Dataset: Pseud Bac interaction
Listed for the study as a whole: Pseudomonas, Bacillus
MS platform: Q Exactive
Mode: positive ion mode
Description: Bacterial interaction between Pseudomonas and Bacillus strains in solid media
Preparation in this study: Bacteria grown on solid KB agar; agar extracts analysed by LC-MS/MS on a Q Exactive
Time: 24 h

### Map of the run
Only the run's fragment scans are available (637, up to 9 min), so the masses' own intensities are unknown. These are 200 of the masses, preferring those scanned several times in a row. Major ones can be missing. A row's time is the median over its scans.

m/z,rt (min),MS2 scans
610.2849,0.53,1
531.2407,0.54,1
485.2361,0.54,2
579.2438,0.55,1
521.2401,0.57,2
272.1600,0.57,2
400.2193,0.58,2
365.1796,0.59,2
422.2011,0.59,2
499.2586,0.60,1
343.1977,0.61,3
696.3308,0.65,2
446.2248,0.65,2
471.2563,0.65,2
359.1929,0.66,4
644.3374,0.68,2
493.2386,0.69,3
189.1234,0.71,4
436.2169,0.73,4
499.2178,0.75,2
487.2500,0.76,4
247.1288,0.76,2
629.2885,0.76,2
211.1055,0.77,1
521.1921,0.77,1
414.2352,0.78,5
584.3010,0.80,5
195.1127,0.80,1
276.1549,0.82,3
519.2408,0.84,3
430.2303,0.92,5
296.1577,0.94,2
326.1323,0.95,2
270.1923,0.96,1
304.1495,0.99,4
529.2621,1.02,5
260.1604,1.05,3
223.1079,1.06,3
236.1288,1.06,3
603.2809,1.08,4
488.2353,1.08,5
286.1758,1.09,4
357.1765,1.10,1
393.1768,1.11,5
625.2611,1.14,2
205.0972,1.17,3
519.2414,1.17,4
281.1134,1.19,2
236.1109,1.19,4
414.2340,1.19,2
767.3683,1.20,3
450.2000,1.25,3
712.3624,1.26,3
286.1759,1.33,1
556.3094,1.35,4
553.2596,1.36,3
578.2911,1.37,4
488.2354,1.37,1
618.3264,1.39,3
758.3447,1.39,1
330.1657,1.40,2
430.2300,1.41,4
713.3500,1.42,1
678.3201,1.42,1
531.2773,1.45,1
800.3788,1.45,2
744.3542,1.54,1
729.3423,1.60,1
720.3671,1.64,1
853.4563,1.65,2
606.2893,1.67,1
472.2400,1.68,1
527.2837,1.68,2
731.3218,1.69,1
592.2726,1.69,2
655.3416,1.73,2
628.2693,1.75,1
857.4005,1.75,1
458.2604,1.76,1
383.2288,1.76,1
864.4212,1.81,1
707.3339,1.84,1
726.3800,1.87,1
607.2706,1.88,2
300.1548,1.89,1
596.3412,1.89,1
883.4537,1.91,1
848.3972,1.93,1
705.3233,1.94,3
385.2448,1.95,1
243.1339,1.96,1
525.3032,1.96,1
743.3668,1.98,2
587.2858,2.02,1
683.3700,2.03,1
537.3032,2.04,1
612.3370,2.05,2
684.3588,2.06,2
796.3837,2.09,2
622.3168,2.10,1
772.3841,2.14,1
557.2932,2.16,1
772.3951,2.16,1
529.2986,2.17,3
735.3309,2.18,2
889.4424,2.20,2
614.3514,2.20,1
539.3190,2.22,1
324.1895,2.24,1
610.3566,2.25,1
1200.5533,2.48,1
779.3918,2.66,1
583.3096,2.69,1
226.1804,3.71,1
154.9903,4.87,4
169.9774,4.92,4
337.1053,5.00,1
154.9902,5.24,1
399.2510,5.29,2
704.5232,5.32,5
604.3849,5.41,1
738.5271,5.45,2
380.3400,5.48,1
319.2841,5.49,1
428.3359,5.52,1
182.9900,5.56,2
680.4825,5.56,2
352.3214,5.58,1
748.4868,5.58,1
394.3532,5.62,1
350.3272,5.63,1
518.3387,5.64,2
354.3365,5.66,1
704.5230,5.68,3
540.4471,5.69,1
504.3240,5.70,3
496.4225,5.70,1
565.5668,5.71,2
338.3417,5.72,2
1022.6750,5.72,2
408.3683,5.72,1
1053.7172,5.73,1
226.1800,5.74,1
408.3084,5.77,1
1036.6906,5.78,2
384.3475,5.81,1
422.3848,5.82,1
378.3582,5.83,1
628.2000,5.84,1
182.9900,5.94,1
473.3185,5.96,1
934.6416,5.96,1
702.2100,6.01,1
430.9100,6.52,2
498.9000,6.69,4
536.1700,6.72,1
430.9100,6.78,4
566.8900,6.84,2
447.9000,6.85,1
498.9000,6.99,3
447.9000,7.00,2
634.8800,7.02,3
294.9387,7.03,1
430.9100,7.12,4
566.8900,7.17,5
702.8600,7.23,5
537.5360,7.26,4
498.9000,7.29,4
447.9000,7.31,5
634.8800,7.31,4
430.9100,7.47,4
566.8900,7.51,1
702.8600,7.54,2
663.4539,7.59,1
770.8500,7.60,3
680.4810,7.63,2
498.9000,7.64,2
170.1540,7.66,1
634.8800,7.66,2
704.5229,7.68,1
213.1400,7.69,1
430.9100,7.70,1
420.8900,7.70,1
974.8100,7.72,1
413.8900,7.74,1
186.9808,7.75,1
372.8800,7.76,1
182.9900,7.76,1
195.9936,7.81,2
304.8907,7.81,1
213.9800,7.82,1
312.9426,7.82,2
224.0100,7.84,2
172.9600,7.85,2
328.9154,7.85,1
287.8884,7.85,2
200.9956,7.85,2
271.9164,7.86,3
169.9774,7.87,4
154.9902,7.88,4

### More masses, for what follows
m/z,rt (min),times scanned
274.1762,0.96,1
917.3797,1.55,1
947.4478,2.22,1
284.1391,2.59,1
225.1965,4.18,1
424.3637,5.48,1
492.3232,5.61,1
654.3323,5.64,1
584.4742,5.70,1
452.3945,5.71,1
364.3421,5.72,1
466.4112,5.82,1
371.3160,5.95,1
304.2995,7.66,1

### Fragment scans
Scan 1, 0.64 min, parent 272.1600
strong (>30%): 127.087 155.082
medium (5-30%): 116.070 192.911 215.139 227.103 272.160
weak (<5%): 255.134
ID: Likely Gly-Pro-Val, CC(C)C(NC(=O)C1CCCN1C(=O)CN)C(=O)O or a close isomer (C12H21N3O4, [M+H]+). Confidence 0.74. Likely class: Polypeptides.
Assigned peaks:
- 272.160 C12H22N3O4+ (precursor)
- 255.134 C12H19N2O4+ loss of NH3
- 227.103 C10H15N2O4+ loss of C2H7N
- 215.139 C10H19N2O3+ loss of C2H3NO
- 155.082 C7H11N2O2+ loss of C5H11NO2
- 127.087 C6H11N2O+ loss of C6H11NO3
- 116.070 C5H10NO2+ loss of C7H12N2O2

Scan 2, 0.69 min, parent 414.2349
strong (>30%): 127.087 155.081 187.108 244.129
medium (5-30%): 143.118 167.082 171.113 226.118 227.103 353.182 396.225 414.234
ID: Likely CC(N)C(=O)NC(C(=O)NCC(=O)N1CCCC1C(=O)NC(C)C(=O)O)C(C)C or a close isomer (C18H31N5O6, [M+H]+). Confidence 0.73. Likely class: Polypeptides.
Assigned peaks:
- 414.234 C18H32N5O6+ (precursor)
- 396.225 C18H30N5O5+ loss of H2O
- 353.182 C16H25N4O5+ loss of C2H7NO
- 244.129 C10H18N3O4+ loss of C8H14N2O2
- 227.103 C10H15N2O4+ loss of C8H17N3O2
- 226.118 C10H16N3O3+ loss of C8H16N2O3
- 187.108 C8H15N2O3+
- 171.113 C8H15N2O2+
- 167.082 C8H11N2O2+
- 155.081 C7H11N2O2+
- 143.118 C7H15N2O+
- 127.087 C6H11N2O+

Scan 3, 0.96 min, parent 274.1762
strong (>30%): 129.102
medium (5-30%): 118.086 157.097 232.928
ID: Tentatively Gly-Val-Val, CC(C)C(NC(=O)C(NC(=O)CN)C(C)C)C(=O)O or a related isomer (C12H23N3O4, [M+H]+). Confidence 0.63.
Assigned peaks:
- 157.097 C7H13N2O2+ loss of C5H11NO2
- 129.102 C6H13N2O+ loss of C6H11NO3
- 118.086 C5H12NO2+ loss of C7H12N2O2

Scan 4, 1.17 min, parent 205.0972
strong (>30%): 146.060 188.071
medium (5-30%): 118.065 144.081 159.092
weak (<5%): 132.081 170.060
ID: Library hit: Tryptophan; C11H12N2O2; [M+H]+; C(N)(Cc1c[nH]c2ccccc12)C(=O)O. Ambiguous: O=C(O)CNCc1c[nH]c2ccccc12 fits too. Compound class: Indoles and derivatives.
Assigned peaks:
- 188.071 C11H10NO2+ loss of NH3
- 170.060 C11H8NO+ loss of H2O + NH3
- 159.092 C10H11N2+ loss of CH2O2
- 146.060 C9H8NO+ loss of C2H5NO
- 144.081 C10H10N+ loss of CH3NO2
- 132.081 C9H10N+ loss of C2H3NO2
- 118.065 C8H8N+ loss of C3H5NO2

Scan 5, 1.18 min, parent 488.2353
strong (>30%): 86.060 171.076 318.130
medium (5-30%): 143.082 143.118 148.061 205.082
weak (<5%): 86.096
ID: Tentatively CC(C)CC(NC(=O)CN)C(=O)N1CC(O)CC1C(=O)NCC(=O)NC(CCC(=O)O)C(=O)O or a related isomer (C20H33N5O9, [M+H]+). Confidence 0.52. Likely class: Carboxylic acids and derivatives.
Assigned peaks:
- 318.130 C12H20N3O7+ loss of C8H14N2O2
- 205.082 C7H13N2O5+
- 171.076 C7H11N2O3+
- 148.061 C5H10NO4+
- 143.118 C7H15N2O+
- 143.082 C6H11N2O2+
- 86.096 C5H12N+
- 86.060 C4H8NO+
Structure candidates for C20H33N5O9 [M+H]+, most likely first:
- CC(C)CC(NC(=O)CN)C(=O)N1CC(O)CC1C(=O)NCC(=O)NC(CCC(=O)O)C(=O)O, p=41%
- CCC(C)C(NC(=O)CN)C(=O)N1CC(O)CC1C(=O)NCC(=O)NC(CCC(=O)O)C(=O)O (in silico), p=4%
- something else, p=55%

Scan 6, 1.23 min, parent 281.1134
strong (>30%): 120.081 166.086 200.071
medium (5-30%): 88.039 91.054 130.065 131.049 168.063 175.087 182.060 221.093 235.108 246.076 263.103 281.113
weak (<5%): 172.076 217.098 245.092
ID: [M+H]+ of Asp-Phe (C13H16N2O5); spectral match. C(=O)(NC(Cc1ccccc1)C(=O)O)C(N)CC(=O)O Regioisomers cannot be ruled out by MS2. Class: Carboxylic acids and derivatives.
Assigned peaks:
- 281.113 C13H17N2O5+ (precursor)
- 263.103 C13H15N2O4+ loss of H2O
- 246.076 C13H12NO4+ loss of H2O + NH3
- 245.092 C13H13N2O3+ loss of 2 H2O
- 235.108 C12H15N2O3+ loss of CH2O2
- 221.093 C11H13N2O3+ (piece *C(N)C(=O)NC(Cc1ccccc1)C(=O)O)
- 217.098 C12H13N2O2+ loss of CH2O2 + H2O
- 200.071 C12H10NO2+
- 182.060 C12H8NO+
- 175.087 C10H11N2O+ loss of C3H6O4
- 172.076 C11H10NO+ loss of C2H7NO4
- 166.086 C9H12NO2+ (piece *NC(Cc1ccccc1)C(=O)O)
- 131.049 C9H7O+ loss of C4H10N2O4
- 130.065 C9H8N+ loss of C4H9NO5
- 120.081 C8H10N+ phenylalanine immonium
- 91.054 C7H7+ benzyl/tropylium
- 88.039 C3H6NO2+ loss of C10H11NO3

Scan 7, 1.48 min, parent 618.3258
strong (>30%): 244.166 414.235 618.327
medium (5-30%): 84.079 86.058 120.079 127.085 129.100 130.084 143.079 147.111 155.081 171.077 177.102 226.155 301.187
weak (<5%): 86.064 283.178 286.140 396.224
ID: Likely NCCCCC(NC(=O)C1CCCN1C(=O)CNC(=O)C1CC(O)CN1C(=O)C(Cc1ccccc1)NC(=O)CN)C(=O)O or a close isomer (C29H43N7O8, [M+H]+). Confidence 0.75. Likely class: Carboxylic acids and derivatives.
Assigned peaks:
- 618.327 C29H44N7O8+ (precursor)
- 414.235 C18H32N5O6+
- 396.224 C18H30N5O5+
- 301.187 C13H25N4O4+
- 244.166 C11H22N3O3+
- 226.155 C11H20N3O2+
- 177.102 C10H13N2O+
- 171.077 C7H11N2O3+
- 155.081 C7H11N2O2+

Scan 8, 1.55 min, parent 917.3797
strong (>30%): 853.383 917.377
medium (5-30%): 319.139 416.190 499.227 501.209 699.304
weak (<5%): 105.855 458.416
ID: Tentatively CSCCC(NC(=O)C1CCCN1C(=O)CNC(=O)C1CC(O)CN1C(=O)C1CCCN1C(=O)CNC(=O)C1CC(O)CN1C(=O)C1CCCN1C(=O)CN)C(=O)NCC(=O)O or a related isomer (C38H58N10O13S, [M+Na]+). This ion alone may not settle the call. Confidence 0.51.

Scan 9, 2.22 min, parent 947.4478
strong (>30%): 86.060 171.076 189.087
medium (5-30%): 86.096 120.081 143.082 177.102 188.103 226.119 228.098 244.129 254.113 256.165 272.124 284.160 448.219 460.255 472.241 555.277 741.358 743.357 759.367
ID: Tentatively CC(C)CC(NC(=O)CNC(=O)C1CC(O)CN1C(=O)C(NC(=O)CNC(=O)C1CC(O)CN1C(=O)C(Cc1ccccc1)NC(=O)CN)C(C)O)C(=O)N1CC(O)CC1C(=O)NCC(=O)O or a related isomer (C42H62N10O15, [M+H]+). Confidence 0.56. Likely class: Carboxylic acids and derivatives.
Assigned peaks:
- 284.160 C13H22N3O4+
- 272.124 C11H18N3O5+
- 256.165 C12H22N3O3+
- 254.113 C11H16N3O4+
- 244.129 C10H18N3O4+
- 228.098 C9H14N3O4+
- 226.119 C10H16N3O3+
- 189.087 C7H13N2O4+
- 188.103 C7H14N3O3+
- 177.102 C10H13N2O+
- 171.076 C7H11N2O3+
- 143.082 C6H11N2O2+
- 120.081 C8H10N+
- 86.096 C5H12N+
- 86.060 C4H8NO+

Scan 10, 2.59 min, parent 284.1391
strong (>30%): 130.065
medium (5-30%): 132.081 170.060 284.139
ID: C16H17N3O2, seen as [M+H]+. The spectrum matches cyclo(L-Trp-L-Pro), O=C1NC(Cc2c[nH]c3ccccc23)C(=O)N2CCCC12 (MSI level 2).
Assigned peaks:
- 284.139 C16H18N3O2+ (precursor)
- 170.060 C11H8NO+ loss of C5H10N2O
- 132.081 C9H10N+ (piece *Cc1c[nH]c2ccccc12)
- 130.065 C9H8N+ indolylmethyl (quinolinium)

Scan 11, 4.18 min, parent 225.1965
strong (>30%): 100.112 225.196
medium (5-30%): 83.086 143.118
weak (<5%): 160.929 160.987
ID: [M+H]+ of C13H24N2O; best candidate, uncertain: Dicyclohexylurea, O=C(NC1CCCCC1)NC1CCCCC1. This spectrum alone may not be enough to confirm it. Confidence 0.59.
Assigned peaks:
- 225.196 C13H25N2O+ (precursor)
- 143.118 C7H15N2O+ loss of C6H10
- 100.112 C6H14N+ loss of C7H11NO
- 83.086 C6H11+ loss of C7H14N2O
Structure candidates for C13H24N2O [M+H]+, most likely first:
- Dicyclohexylurea, O=C(NC1CCCCC1)NC1CCCCC1, p=59%
- something else, p=41%

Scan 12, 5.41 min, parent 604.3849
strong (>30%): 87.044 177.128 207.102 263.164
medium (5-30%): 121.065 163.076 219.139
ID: Likely Cc1cc(CCC(=O)OCCOCCOCCOC(=O)CCc2cc(C)c(O)c(C(C)(C)C)c2)cc(C(C)(C)C)c1O (C34H50O8, [M+NH4]+). Confidence 0.85. Likely class: Benzene and substituted derivatives.
Assigned peaks:
- 263.164 C16H23O3+ (piece *CCOC(=O)CCc1cc(C)c(O)c(C(C)(C)C)c1)
- 219.139 C14H19O2+ (piece *C(=O)CCc1cc(C)c(O)c(C(C)(C)C)c1)
- 207.102 C12H15O3+
- 177.128 C12H17O+ (piece *Cc1cc(C)c(O)c(C(C)(C)C)c1)
- 163.076 C10H11O2+
- 121.065 C8H9O+
- 87.044 C4H7O2+
Structure candidates for C34H50O8 [M+NH4]+, most likely first:
- Cc1cc(CCC(=O)OCCOCCOCCOC(=O)CCc2cc(C)c(O)c(C(C)(C)C)c2)cc(C(C)(C)C)c1O, p=85%
- something else, p=15%

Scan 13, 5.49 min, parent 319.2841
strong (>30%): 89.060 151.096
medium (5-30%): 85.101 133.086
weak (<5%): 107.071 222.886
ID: Formula C18H38O4, ion [M+H]+. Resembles Triethylene Glycol Monododecyl Ether (CCCCCCCCCCCCOCCOCCOCCO) but not peak for peak; possibly an isomer. The spectrum does not place double bonds or branches.
Assigned peaks:
- 151.096 C6H15O4+ loss of C12H24
- 107.071 C4H11O3+
- 85.101 C6H13+

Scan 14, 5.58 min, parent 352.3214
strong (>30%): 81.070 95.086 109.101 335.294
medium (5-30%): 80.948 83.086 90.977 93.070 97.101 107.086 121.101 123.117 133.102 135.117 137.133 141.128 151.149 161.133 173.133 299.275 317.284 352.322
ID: A weak lead: FA 22:3, C22H38O2, [M+NH4]+. Confidence 0.55.
Assigned peaks:
- 352.322 C22H42NO2+ (precursor)
- 335.294 C22H39O2+ loss of NH3
- 317.284 C22H37O+ loss of H2O + NH3
- 299.275 C22H35+ loss of 2 H2O + NH3
- 173.133 C13H17+
- 161.133 C12H17+
- 151.149 C11H19+
- 141.128 C9H17O+
- 137.133 C10H17+
- 135.117 C10H15+
- 133.102 C10H13+
- 123.117 C9H15+
- 121.101 C9H13+
- 109.101 C8H13+
- 107.086 C8H11+
- 97.101 C7H13+
- 95.086 C7H11+
- 93.070 C7H9+
- 83.086 C6H11+
- 81.070 C6H9+

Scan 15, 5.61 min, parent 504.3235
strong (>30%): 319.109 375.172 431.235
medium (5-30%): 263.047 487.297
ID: [M+NH4]+ of C29H43O4P; best candidate, uncertain: CC(C)(C)c1cc2c(c(C(C)(C)C)c1)OP(=O)(O)Oc1c(cc(C(C)(C)C)cc1C(C)(C)C)C2. Confidence 0.63.
Assigned peaks:
- 487.297 C29H44O4P+ loss of NH3
- 431.235 C25H36O4P+ loss of C4H11N
- 375.172 C21H28O4P+ loss of C8H19N
- 319.109 C17H20O4P+ loss of C12H27N
- 263.047 C13H12O4P+
Structure candidates for C29H43O4P [M+NH4]+, most likely first:
- CC(C)(C)c1cc2c(c(C(C)(C)C)c1)OP(=O)(O)Oc1c(cc(C(C)(C)C)cc1C(C)(C)C)C2, p=63%
- something else, p=37%

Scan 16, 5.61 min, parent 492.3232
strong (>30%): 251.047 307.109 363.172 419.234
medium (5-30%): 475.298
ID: [M+NH4]+ of C28H43O4P; best candidate, uncertain: bis(2,4-ditert-butylphenyl) hydrogen phosphate, CC(C)(C)c1ccc(OP(=O)(O)Oc2ccc(C(C)(C)C)cc2C(C)(C)C)c(C(C)(C)C)c1. Confidence 0.64. Likely class: Organic phosphoric acids and derivatives.
Assigned peaks:
- 475.298 C28H44O4P+ loss of NH3
- 419.234 C24H36O4P+ loss of C4H11N
- 363.172 C20H28O4P+ loss of C8H19N
- 307.109 C16H20O4P+ loss of C12H27N
- 251.047 C12H12O4P+
Structure candidates for C28H43O4P [M+NH4]+, most likely first:
- bis(2,4-ditert-butylphenyl) hydrogen phosphate, CC(C)(C)c1ccc(OP(=O)(O)Oc2ccc(C(C)(C)C)cc2C(C)(C)C)c(C(C)(C)C)c1, p=64%
- bis(2,6-ditert-butylphenyl) hydrogen phosphate, CC(C)(C)c1cccc(C(C)(C)C)c1OP(=O)(O)Oc1c(C(C)(C)C)cccc1C(C)(C)C, p=4%
- bis(3,5-ditert-butylphenyl) hydrogen phosphate, CC(C)(C)c1cc(OP(=O)(O)Oc2cc(C(C)(C)C)cc(C(C)(C)C)c2)cc(C(C)(C)C)c1, p=3%
- something else, p=29%

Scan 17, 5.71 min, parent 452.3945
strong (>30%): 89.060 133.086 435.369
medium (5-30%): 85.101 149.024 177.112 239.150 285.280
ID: Tentatively CCCCCCCCCCCCCCOCCOCCOCCOCCOCCO or a related isomer (C24H50O6, [M+NH4]+). Confidence 0.54. Likely class: Organooxygen compounds.
Assigned peaks:
- 435.369 C24H51O6+ loss of NH3
- 239.150 C10H23O6+
- 85.101 C6H13+

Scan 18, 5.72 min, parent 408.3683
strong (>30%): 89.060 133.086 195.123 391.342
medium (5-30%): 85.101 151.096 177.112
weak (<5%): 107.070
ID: Tentatively 2-[2-[2-(2-tetradecoxyethoxy)ethoxy]ethoxy]ethanol, CCCCCCCCCCCCCCOCCOCCOCCOCCO or a related isomer (C22H46O5, [M+NH4]+). Confidence 0.68. Likely class: Organooxygen compounds.
Assigned peaks:
- 391.342 C22H47O5+ loss of NH3
- 195.123 C8H19O5+
- 151.096 C6H15O4+
- 107.070 C4H11O3+
- 85.101 C6H13+

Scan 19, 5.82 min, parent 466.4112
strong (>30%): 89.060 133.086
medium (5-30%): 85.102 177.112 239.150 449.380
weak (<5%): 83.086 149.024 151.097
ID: Tentatively CCCCCCCCCCCCCCCOCCOCCOCCOCCOCCO or a related isomer (C25H52O6, [M+NH4]+). Confidence 0.53.
Assigned peaks:
- 151.097 C6H15O4+
- 85.102 C6H13+
- 83.086 C6H11+

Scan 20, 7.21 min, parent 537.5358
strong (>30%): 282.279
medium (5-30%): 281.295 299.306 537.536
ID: Likely N-[2-(hexadecanoylamino)ethyl]hexadecanamide, CCCCCCCCCCCCCCCC(=O)NCCNC(=O)CCCCCCCCCCCCCCC or a close isomer (C34H68N2O2, [M+H]+). Confidence 0.73.
Assigned peaks:
- 537.536 C34H69N2O2+ (precursor)
- 299.306 C18H39N2O+
- 282.279 C18H36NO+
- 281.295 C18H37N2+

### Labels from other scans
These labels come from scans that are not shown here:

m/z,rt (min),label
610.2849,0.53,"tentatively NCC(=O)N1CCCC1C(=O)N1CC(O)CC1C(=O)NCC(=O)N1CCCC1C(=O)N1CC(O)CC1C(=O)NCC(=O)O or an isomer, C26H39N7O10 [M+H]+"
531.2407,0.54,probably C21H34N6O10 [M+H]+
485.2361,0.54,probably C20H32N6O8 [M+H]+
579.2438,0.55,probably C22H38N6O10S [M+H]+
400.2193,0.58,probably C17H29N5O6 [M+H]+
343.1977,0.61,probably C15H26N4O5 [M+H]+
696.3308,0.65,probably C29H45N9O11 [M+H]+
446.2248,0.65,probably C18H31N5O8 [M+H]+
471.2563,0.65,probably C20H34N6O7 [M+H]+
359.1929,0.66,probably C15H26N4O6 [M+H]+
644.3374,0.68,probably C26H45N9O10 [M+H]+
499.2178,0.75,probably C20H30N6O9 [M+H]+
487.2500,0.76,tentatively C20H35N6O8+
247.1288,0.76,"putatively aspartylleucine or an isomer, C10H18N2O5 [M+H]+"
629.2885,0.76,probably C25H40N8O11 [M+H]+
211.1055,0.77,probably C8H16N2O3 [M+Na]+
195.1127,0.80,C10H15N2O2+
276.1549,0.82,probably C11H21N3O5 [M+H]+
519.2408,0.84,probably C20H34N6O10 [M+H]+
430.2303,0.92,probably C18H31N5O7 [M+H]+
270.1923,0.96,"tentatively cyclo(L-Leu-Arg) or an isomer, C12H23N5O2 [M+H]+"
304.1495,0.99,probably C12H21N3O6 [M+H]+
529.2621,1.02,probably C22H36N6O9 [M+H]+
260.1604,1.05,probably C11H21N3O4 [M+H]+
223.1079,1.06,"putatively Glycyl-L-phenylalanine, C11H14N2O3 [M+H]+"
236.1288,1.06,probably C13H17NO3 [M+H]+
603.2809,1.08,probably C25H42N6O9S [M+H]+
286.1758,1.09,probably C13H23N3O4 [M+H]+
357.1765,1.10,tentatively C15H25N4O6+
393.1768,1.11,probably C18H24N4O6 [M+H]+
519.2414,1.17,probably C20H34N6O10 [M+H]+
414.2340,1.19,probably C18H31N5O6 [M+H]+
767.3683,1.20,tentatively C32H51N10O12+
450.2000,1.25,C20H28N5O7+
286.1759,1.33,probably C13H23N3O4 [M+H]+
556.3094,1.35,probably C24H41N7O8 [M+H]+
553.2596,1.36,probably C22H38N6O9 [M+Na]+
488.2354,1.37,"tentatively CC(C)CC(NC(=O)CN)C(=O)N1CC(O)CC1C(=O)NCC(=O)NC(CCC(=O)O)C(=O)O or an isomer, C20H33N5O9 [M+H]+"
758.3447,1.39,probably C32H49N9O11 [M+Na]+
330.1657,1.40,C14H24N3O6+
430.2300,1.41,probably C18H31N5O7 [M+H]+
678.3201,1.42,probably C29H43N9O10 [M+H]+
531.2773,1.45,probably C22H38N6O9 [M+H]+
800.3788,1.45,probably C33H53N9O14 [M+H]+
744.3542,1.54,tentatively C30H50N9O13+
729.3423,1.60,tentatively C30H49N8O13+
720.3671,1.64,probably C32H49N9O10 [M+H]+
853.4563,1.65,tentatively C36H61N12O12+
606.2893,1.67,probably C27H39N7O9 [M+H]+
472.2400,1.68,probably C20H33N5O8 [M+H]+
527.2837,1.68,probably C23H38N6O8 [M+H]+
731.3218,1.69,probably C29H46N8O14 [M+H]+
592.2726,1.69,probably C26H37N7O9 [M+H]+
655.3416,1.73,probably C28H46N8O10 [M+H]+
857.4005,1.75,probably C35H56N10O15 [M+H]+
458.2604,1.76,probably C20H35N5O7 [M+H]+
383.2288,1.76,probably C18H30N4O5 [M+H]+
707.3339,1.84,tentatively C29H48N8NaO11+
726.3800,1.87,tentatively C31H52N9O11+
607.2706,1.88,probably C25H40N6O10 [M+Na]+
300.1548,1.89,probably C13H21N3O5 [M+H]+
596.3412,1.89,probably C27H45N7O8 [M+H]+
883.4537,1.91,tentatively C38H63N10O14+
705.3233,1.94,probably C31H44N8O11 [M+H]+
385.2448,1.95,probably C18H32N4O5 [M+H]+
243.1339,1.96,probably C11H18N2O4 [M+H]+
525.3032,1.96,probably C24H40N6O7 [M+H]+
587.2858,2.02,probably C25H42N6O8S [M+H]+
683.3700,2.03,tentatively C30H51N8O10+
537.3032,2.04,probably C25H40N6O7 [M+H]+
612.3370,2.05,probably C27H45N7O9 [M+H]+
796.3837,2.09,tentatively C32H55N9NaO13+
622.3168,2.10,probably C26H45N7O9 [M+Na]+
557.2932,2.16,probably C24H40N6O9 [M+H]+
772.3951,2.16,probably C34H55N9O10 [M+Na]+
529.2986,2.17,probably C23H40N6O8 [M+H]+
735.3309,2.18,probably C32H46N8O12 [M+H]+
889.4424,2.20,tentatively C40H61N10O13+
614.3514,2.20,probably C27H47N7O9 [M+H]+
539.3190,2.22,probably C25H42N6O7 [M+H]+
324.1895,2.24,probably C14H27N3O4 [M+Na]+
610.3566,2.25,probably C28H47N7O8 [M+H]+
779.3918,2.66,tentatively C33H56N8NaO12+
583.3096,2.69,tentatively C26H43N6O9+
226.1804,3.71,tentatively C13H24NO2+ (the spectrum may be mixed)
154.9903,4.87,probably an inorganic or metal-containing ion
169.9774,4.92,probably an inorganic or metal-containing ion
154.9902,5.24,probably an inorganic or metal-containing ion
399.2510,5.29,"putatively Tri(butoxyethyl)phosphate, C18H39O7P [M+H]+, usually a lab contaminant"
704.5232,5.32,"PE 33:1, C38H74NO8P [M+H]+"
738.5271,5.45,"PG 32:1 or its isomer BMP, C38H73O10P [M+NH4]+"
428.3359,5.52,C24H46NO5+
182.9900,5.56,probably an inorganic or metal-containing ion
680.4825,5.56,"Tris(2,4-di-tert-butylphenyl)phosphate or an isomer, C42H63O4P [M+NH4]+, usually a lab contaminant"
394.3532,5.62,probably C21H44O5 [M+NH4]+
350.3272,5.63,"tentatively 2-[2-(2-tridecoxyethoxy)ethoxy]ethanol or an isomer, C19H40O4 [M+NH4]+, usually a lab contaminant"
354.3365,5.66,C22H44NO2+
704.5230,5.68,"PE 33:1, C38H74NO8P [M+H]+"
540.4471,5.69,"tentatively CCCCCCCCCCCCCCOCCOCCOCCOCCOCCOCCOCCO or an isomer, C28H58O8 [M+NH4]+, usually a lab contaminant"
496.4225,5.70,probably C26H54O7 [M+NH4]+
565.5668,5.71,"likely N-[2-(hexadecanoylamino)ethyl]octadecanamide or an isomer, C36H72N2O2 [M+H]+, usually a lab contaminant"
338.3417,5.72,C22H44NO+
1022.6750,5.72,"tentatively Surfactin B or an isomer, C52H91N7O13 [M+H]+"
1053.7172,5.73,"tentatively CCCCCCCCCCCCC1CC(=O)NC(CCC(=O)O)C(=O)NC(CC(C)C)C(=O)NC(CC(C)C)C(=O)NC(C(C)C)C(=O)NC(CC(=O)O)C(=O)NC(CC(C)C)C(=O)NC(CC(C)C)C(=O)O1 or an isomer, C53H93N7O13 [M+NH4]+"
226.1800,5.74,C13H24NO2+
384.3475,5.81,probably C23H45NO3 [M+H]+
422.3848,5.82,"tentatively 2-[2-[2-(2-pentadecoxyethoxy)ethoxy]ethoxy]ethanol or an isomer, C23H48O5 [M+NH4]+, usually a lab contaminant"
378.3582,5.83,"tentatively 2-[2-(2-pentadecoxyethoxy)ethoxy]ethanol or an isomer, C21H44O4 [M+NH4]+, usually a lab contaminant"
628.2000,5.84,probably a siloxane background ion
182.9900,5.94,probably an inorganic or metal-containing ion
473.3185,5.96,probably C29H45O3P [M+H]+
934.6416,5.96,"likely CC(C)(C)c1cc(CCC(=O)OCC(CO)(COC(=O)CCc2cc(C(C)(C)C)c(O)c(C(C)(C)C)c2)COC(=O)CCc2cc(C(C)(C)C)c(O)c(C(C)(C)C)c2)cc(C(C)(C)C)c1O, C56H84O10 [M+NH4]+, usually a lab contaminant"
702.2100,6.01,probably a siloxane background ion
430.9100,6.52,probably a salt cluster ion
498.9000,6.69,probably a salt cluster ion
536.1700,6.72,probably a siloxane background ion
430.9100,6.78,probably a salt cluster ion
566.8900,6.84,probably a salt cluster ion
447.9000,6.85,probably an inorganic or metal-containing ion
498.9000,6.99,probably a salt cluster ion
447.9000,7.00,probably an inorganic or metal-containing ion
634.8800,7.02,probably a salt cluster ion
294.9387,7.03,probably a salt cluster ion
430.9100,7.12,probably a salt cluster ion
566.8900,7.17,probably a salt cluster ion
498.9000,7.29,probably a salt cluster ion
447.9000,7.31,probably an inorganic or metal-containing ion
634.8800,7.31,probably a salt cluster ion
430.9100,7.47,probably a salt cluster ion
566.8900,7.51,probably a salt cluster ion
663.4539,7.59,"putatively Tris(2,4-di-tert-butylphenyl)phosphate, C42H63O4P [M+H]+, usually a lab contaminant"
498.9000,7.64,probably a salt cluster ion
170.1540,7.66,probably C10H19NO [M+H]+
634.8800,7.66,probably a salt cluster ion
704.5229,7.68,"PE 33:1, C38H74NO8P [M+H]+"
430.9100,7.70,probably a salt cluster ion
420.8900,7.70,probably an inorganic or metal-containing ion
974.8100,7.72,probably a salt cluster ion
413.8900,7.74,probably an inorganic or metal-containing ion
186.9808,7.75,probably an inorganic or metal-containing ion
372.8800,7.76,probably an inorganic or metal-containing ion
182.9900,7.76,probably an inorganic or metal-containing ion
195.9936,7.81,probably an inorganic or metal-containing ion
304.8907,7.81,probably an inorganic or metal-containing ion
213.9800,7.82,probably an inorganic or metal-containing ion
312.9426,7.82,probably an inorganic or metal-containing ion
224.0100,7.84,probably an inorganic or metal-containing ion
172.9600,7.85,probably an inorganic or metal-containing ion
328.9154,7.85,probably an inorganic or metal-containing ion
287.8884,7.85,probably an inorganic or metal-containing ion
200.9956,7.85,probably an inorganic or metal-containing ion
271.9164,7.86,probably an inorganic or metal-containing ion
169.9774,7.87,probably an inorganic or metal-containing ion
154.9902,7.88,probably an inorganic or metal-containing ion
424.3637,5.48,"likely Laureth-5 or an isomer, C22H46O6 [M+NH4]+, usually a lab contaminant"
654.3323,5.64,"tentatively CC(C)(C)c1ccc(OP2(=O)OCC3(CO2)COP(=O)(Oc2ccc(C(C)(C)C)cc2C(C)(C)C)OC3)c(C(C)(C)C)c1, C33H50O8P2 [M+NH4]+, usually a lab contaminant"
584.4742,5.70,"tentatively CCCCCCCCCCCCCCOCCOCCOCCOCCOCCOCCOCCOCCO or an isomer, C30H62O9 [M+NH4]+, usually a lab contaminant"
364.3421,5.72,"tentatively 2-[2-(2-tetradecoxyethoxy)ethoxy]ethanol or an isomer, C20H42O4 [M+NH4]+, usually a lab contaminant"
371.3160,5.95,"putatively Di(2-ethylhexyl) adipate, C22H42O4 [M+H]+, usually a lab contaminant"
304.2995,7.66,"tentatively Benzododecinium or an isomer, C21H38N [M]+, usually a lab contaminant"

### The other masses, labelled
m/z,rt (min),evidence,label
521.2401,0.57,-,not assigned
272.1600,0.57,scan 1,"likely Gly-Pro-Val or an isomer, C12H21N3O4 [M+H]+"
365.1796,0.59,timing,probably [M+Na]+ of the molecule that gives 343.1977 (C15H26N4O5)
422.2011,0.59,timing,probably [M+Na]+ of the molecule that gives 400.2193 (C17H29N5O6)
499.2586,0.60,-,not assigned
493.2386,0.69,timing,probably [M+Na]+ of the molecule that gives 471.2563 (C20H34N6O7)
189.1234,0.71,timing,probably [M+H]+ of the molecule that gives 211.1055 (C8H16N2O3)
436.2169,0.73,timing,probably [M+Na]+ of the molecule that gives 414.2352 (C18H31N5O6)
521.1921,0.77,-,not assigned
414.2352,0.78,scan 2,"likely CC(N)C(=O)NC(C(=O)NCC(=O)N1CCCC1C(=O)NC(C)C(=O)O)C(C)C or an isomer, C18H31N5O6 [M+H]+"
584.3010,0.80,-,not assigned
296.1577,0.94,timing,probably [M+Na]+ of the molecule that gives 274.1762 (tentatively Gly-Val-Val or an isomer)
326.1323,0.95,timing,probably [M+Na]+ of the molecule that gives 304.1495 (C12H21N3O6)
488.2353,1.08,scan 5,"tentatively CC(C)CC(NC(=O)CN)C(=O)N1CC(O)CC1C(=O)NCC(=O)NC(CCC(=O)O)C(=O)O or an isomer, C20H33N5O9 [M+H]+"
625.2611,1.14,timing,probably [M+Na]+ of the molecule that gives 603.2809 (C25H42N6O9S)
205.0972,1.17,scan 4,"putatively Tryptophan or an isomer, C11H12N2O2 [M+H]+"
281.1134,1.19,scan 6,"putatively Asp-Phe, C13H16N2O5 [M+H]+"
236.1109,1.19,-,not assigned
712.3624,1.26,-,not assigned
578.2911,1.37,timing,probably [M+Na]+ of the molecule that gives 556.3094 (C24H41N7O8)
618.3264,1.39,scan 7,"likely NCCCCC(NC(=O)C1CCCN1C(=O)CNC(=O)C1CC(O)CN1C(=O)C(Cc1ccccc1)NC(=O)CN)C(=O)O or an isomer, C29H43N7O8 [M+H]+"
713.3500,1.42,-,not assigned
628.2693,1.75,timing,probably [M+Na]+ of the molecule that gives 606.2893 (C27H39N7O9)
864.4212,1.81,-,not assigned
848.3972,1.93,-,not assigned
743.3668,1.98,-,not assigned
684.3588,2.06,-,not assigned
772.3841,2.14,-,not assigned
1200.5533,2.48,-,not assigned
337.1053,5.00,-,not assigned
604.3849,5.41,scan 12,"likely Cc1cc(CCC(=O)OCCOCCOCCOC(=O)CCc2cc(C)c(O)c(C(C)(C)C)c2)cc(C(C)(C)C)c1O, C34H50O8 [M+NH4]+, usually a lab contaminant"
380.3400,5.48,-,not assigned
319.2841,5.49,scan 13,"tentatively Triethylene Glycol Monododecyl Ether or an isomer, C18H38O4 [M+H]+, usually a lab contaminant"
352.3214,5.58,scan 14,"tentatively FA 22:3, C22H38O2 [M+NH4]+"
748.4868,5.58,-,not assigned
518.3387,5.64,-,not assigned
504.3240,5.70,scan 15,"tentatively CC(C)(C)c1cc2c(c(C(C)(C)C)c1)OP(=O)(O)Oc1c(cc(C(C)(C)C)cc1C(C)(C)C)C2, C29H43O4P [M+NH4]+, usually a lab contaminant"
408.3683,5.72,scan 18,"tentatively 2-[2-[2-(2-tetradecoxyethoxy)ethoxy]ethoxy]ethanol or an isomer, C22H46O5 [M+NH4]+, usually a lab contaminant"
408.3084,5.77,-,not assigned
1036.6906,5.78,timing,probably [M+H]+ of the molecule that gives 1053.7172 (C53H93N7O13)
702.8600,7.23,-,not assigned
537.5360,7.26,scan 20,"likely N-[2-(hexadecanoylamino)ethyl]hexadecanamide or an isomer, C34H68N2O2 [M+H]+, usually a lab contaminant"
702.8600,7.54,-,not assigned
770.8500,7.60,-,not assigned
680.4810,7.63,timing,"probably [M+NH4]+ of the molecule that gives 663.4539 (putatively Tris(2,4-di-tert-butylphenyl)phosphate), usually a lab contaminant"
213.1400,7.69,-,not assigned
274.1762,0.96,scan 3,"tentatively Gly-Val-Val or an isomer, C12H23N3O4 [M+H]+"
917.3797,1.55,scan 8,"tentatively CSCCC(NC(=O)C1CCCN1C(=O)CNC(=O)C1CC(O)CN1C(=O)C1CCCN1C(=O)CNC(=O)C1CC(O)CN1C(=O)C1CCCN1C(=O)CN)C(=O)NCC(=O)O or an isomer, C38H58N10O13S [M+Na]+"
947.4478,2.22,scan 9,"tentatively CC(C)CC(NC(=O)CNC(=O)C1CC(O)CN1C(=O)C(NC(=O)CNC(=O)C1CC(O)CN1C(=O)C(Cc1ccccc1)NC(=O)CN)C(C)O)C(=O)N1CC(O)CC1C(=O)NCC(=O)O or an isomer, C42H62N10O15 [M+H]+"
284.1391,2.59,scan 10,"putatively cyclo(L-Trp-L-Pro), C16H17N3O2 [M+H]+"
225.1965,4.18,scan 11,"tentatively Dicyclohexylurea, C13H24N2O [M+H]+, usually a lab contaminant"
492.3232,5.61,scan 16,"tentatively bis(2,4-ditert-butylphenyl) hydrogen phosphate, C28H43O4P [M+NH4]+, usually a lab contaminant"
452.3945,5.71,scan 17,"tentatively CCCCCCCCCCCCCCOCCOCCOCCOCCOCCO or an isomer, C24H50O6 [M+NH4]+, usually a lab contaminant"
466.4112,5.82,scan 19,"tentatively CCCCCCCCCCCCCCCOCCOCCOCCOCCOCCO or an isomer, C25H52O6 [M+NH4]+, usually a lab contaminant"

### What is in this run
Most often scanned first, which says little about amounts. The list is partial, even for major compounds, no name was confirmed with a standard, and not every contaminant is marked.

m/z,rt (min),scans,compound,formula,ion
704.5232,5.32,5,PE 33:1,C38H74NO8P,[M+H]+
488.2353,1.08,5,tentatively CC(C)CC(NC(=O)CN)C(=O)N1CC(O)CC1C(=O)NCC(=O)NC(CCC(=O)O)C(=O)O or an isomer,C20H33N5O9,[M+H]+
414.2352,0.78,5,likely CC(N)C(=O)NC(C(=O)NCC(=O)N1CCCC1C(=O)NC(C)C(=O)O)C(C)C or an isomer,C18H31N5O6,[M+H]+
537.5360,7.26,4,"likely N-[2-(hexadecanoylamino)ethyl]hexadecanamide or an isomer, usually a lab contaminant",C34H68N2O2,[M+H]+
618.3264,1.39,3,likely NCCCCC(NC(=O)C1CCCN1C(=O)CNC(=O)C1CC(O)CN1C(=O)C(Cc1ccccc1)NC(=O)CN)C(=O)O or an isomer,C29H43N7O8,[M+H]+
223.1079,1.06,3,putatively Glycyl-L-phenylalanine,C11H14N2O3,[M+H]+
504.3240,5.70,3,"tentatively CC(C)(C)c1cc2c(c(C(C)(C)C)c1)OP(=O)(O)Oc1c(cc(C(C)(C)C)cc1C(C)(C)C)C2, usually a lab contaminant",C29H43O4P,[M+NH4]+
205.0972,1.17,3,putatively Tryptophan or an isomer,C11H12N2O2,[M+H]+
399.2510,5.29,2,"putatively Tri(butoxyethyl)phosphate, usually a lab contaminant",C18H39O7P,[M+H]+
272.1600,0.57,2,likely Gly-Pro-Val or an isomer,C12H21N3O4,[M+H]+
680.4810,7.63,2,"putatively Tris(2,4-di-tert-butylphenyl)phosphate, usually a lab contaminant",C42H63O4P,probably [M+NH4]+
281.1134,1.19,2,putatively Asp-Phe,C13H16N2O5,[M+H]+
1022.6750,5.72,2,tentatively Surfactin B or an isomer,C52H91N7O13,[M+H]+
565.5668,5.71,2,"likely N-[2-(hexadecanoylamino)ethyl]octadecanamide or an isomer, usually a lab contaminant",C36H72N2O2,[M+H]+
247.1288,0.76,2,putatively aspartylleucine or an isomer,C10H18N2O5,[M+H]+
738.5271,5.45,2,PG 32:1 or its isomer BMP,C38H73O10P,[M+NH4]+
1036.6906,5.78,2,tentatively CCCCCCCCCCCCC1CC(=O)NC(CCC(=O)O)C(=O)NC(CC(C)C)C(=O)NC(CC(C)C)C(=O)NC(C(C)C)C(=O)NC(CC(=O)O)C(=O)NC(CC(C)C)C(=O)NC(CC(C)C)C(=O)O1 or an isomer,C53H93N7O13,probably [M+H]+
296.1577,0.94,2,tentatively Gly-Val-Val or an isomer,C12H23N3O4,probably [M+Na]+
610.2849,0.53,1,tentatively NCC(=O)N1CCCC1C(=O)N1CC(O)CC1C(=O)NCC(=O)N1CCCC1C(=O)N1CC(O)CC1C(=O)NCC(=O)O or an isomer,C26H39N7O10,[M+H]+
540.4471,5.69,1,"tentatively CCCCCCCCCCCCCCOCCOCCOCCOCCOCCOCCOCCO or an isomer, usually a lab contaminant",C28H58O8,[M+NH4]+
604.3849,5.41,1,"likely Cc1cc(CCC(=O)OCCOCCOCCOC(=O)CCc2cc(C)c(O)c(C(C)(C)C)c2)cc(C(C)(C)C)c1O, usually a lab contaminant",C34H50O8,[M+NH4]+
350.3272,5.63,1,"tentatively 2-[2-(2-tridecoxyethoxy)ethoxy]ethanol or an isomer, usually a lab contaminant",C19H40O4,[M+NH4]+
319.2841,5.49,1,"tentatively Triethylene Glycol Monododecyl Ether or an isomer, usually a lab contaminant",C18H38O4,[M+H]+
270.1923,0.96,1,tentatively cyclo(L-Leu-Arg) or an isomer,C12H23N5O2,[M+H]+
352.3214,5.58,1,tentatively FA 22:3,C22H38O2,[M+NH4]+
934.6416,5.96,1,"likely CC(C)(C)c1cc(CCC(=O)OCC(CO)(COC(=O)CCc2cc(C(C)(C)C)c(O)c(C(C)(C)C)c2)COC(=O)CCc2cc(C(C)(C)C)c(O)c(C(C)(C)C)c2)cc(C(C)(C)C)c1O, usually a lab contaminant",C56H84O10,[M+NH4]+
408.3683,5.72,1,"tentatively 2-[2-[2-(2-tetradecoxyethoxy)ethoxy]ethoxy]ethanol or an isomer, usually a lab contaminant",C22H46O5,[M+NH4]+
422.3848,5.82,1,"tentatively 2-[2-[2-(2-pentadecoxyethoxy)ethoxy]ethoxy]ethanol or an isomer, usually a lab contaminant",C23H48O5,[M+NH4]+
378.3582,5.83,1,"tentatively 2-[2-(2-pentadecoxyethoxy)ethoxy]ethanol or an isomer, usually a lab contaminant",C21H44O4,[M+NH4]+
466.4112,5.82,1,"tentatively CCCCCCCCCCCCCCCOCCOCCOCCOCCOCCO or an isomer, usually a lab contaminant",C25H52O6,[M+NH4]+
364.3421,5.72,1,"tentatively 2-[2-(2-tetradecoxyethoxy)ethoxy]ethanol or an isomer, usually a lab contaminant",C20H42O4,[M+NH4]+
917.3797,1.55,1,tentatively CSCCC(NC(=O)C1CCCN1C(=O)CNC(=O)C1CC(O)CN1C(=O)C1CCCN1C(=O)CNC(=O)C1CC(O)CN1C(=O)C1CCCN1C(=O)CN)C(=O)NCC(=O)O or an isomer,C38H58N10O13S,[M+Na]+
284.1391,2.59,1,putatively cyclo(L-Trp-L-Pro),C16H17N3O2,[M+H]+
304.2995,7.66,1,"tentatively Benzododecinium or an isomer, usually a lab contaminant",C21H38N,[M]+
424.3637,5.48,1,"likely Laureth-5 or an isomer, usually a lab contaminant",C22H46O6,[M+NH4]+
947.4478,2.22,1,tentatively CC(C)CC(NC(=O)CNC(=O)C1CC(O)CN1C(=O)C(NC(=O)CNC(=O)C1CC(O)CN1C(=O)C(Cc1ccccc1)NC(=O)CN)C(C)O)C(=O)N1CC(O)CC1C(=O)NCC(=O)O or an isomer,C42H62N10O15,[M+H]+
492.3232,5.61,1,"tentatively bis(2,4-ditert-butylphenyl) hydrogen phosphate, usually a lab contaminant",C28H43O4P,[M+NH4]+
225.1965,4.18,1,"tentatively Dicyclohexylurea, usually a lab contaminant",C13H24N2O,[M+H]+
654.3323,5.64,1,"tentatively CC(C)(C)c1ccc(OP2(=O)OCC3(CO2)COP(=O)(Oc2ccc(C(C)(C)C)cc2C(C)(C)C)OC3)c(C(C)(C)C)c1, usually a lab contaminant",C33H50O8P2,[M+NH4]+
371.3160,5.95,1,"putatively Di(2-ethylhexyl) adipate, usually a lab contaminant",C22H42O4,[M+H]+
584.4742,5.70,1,"tentatively CCCCCCCCCCCCCCOCCOCCOCCOCCOCCOCCOCCOCCO or an isomer, usually a lab contaminant",C30H62O9,[M+NH4]+
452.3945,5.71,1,"tentatively CCCCCCCCCCCCCCOCCOCCOCCOCCOCCO or an isomer, usually a lab contaminant",C24H50O6,[M+NH4]+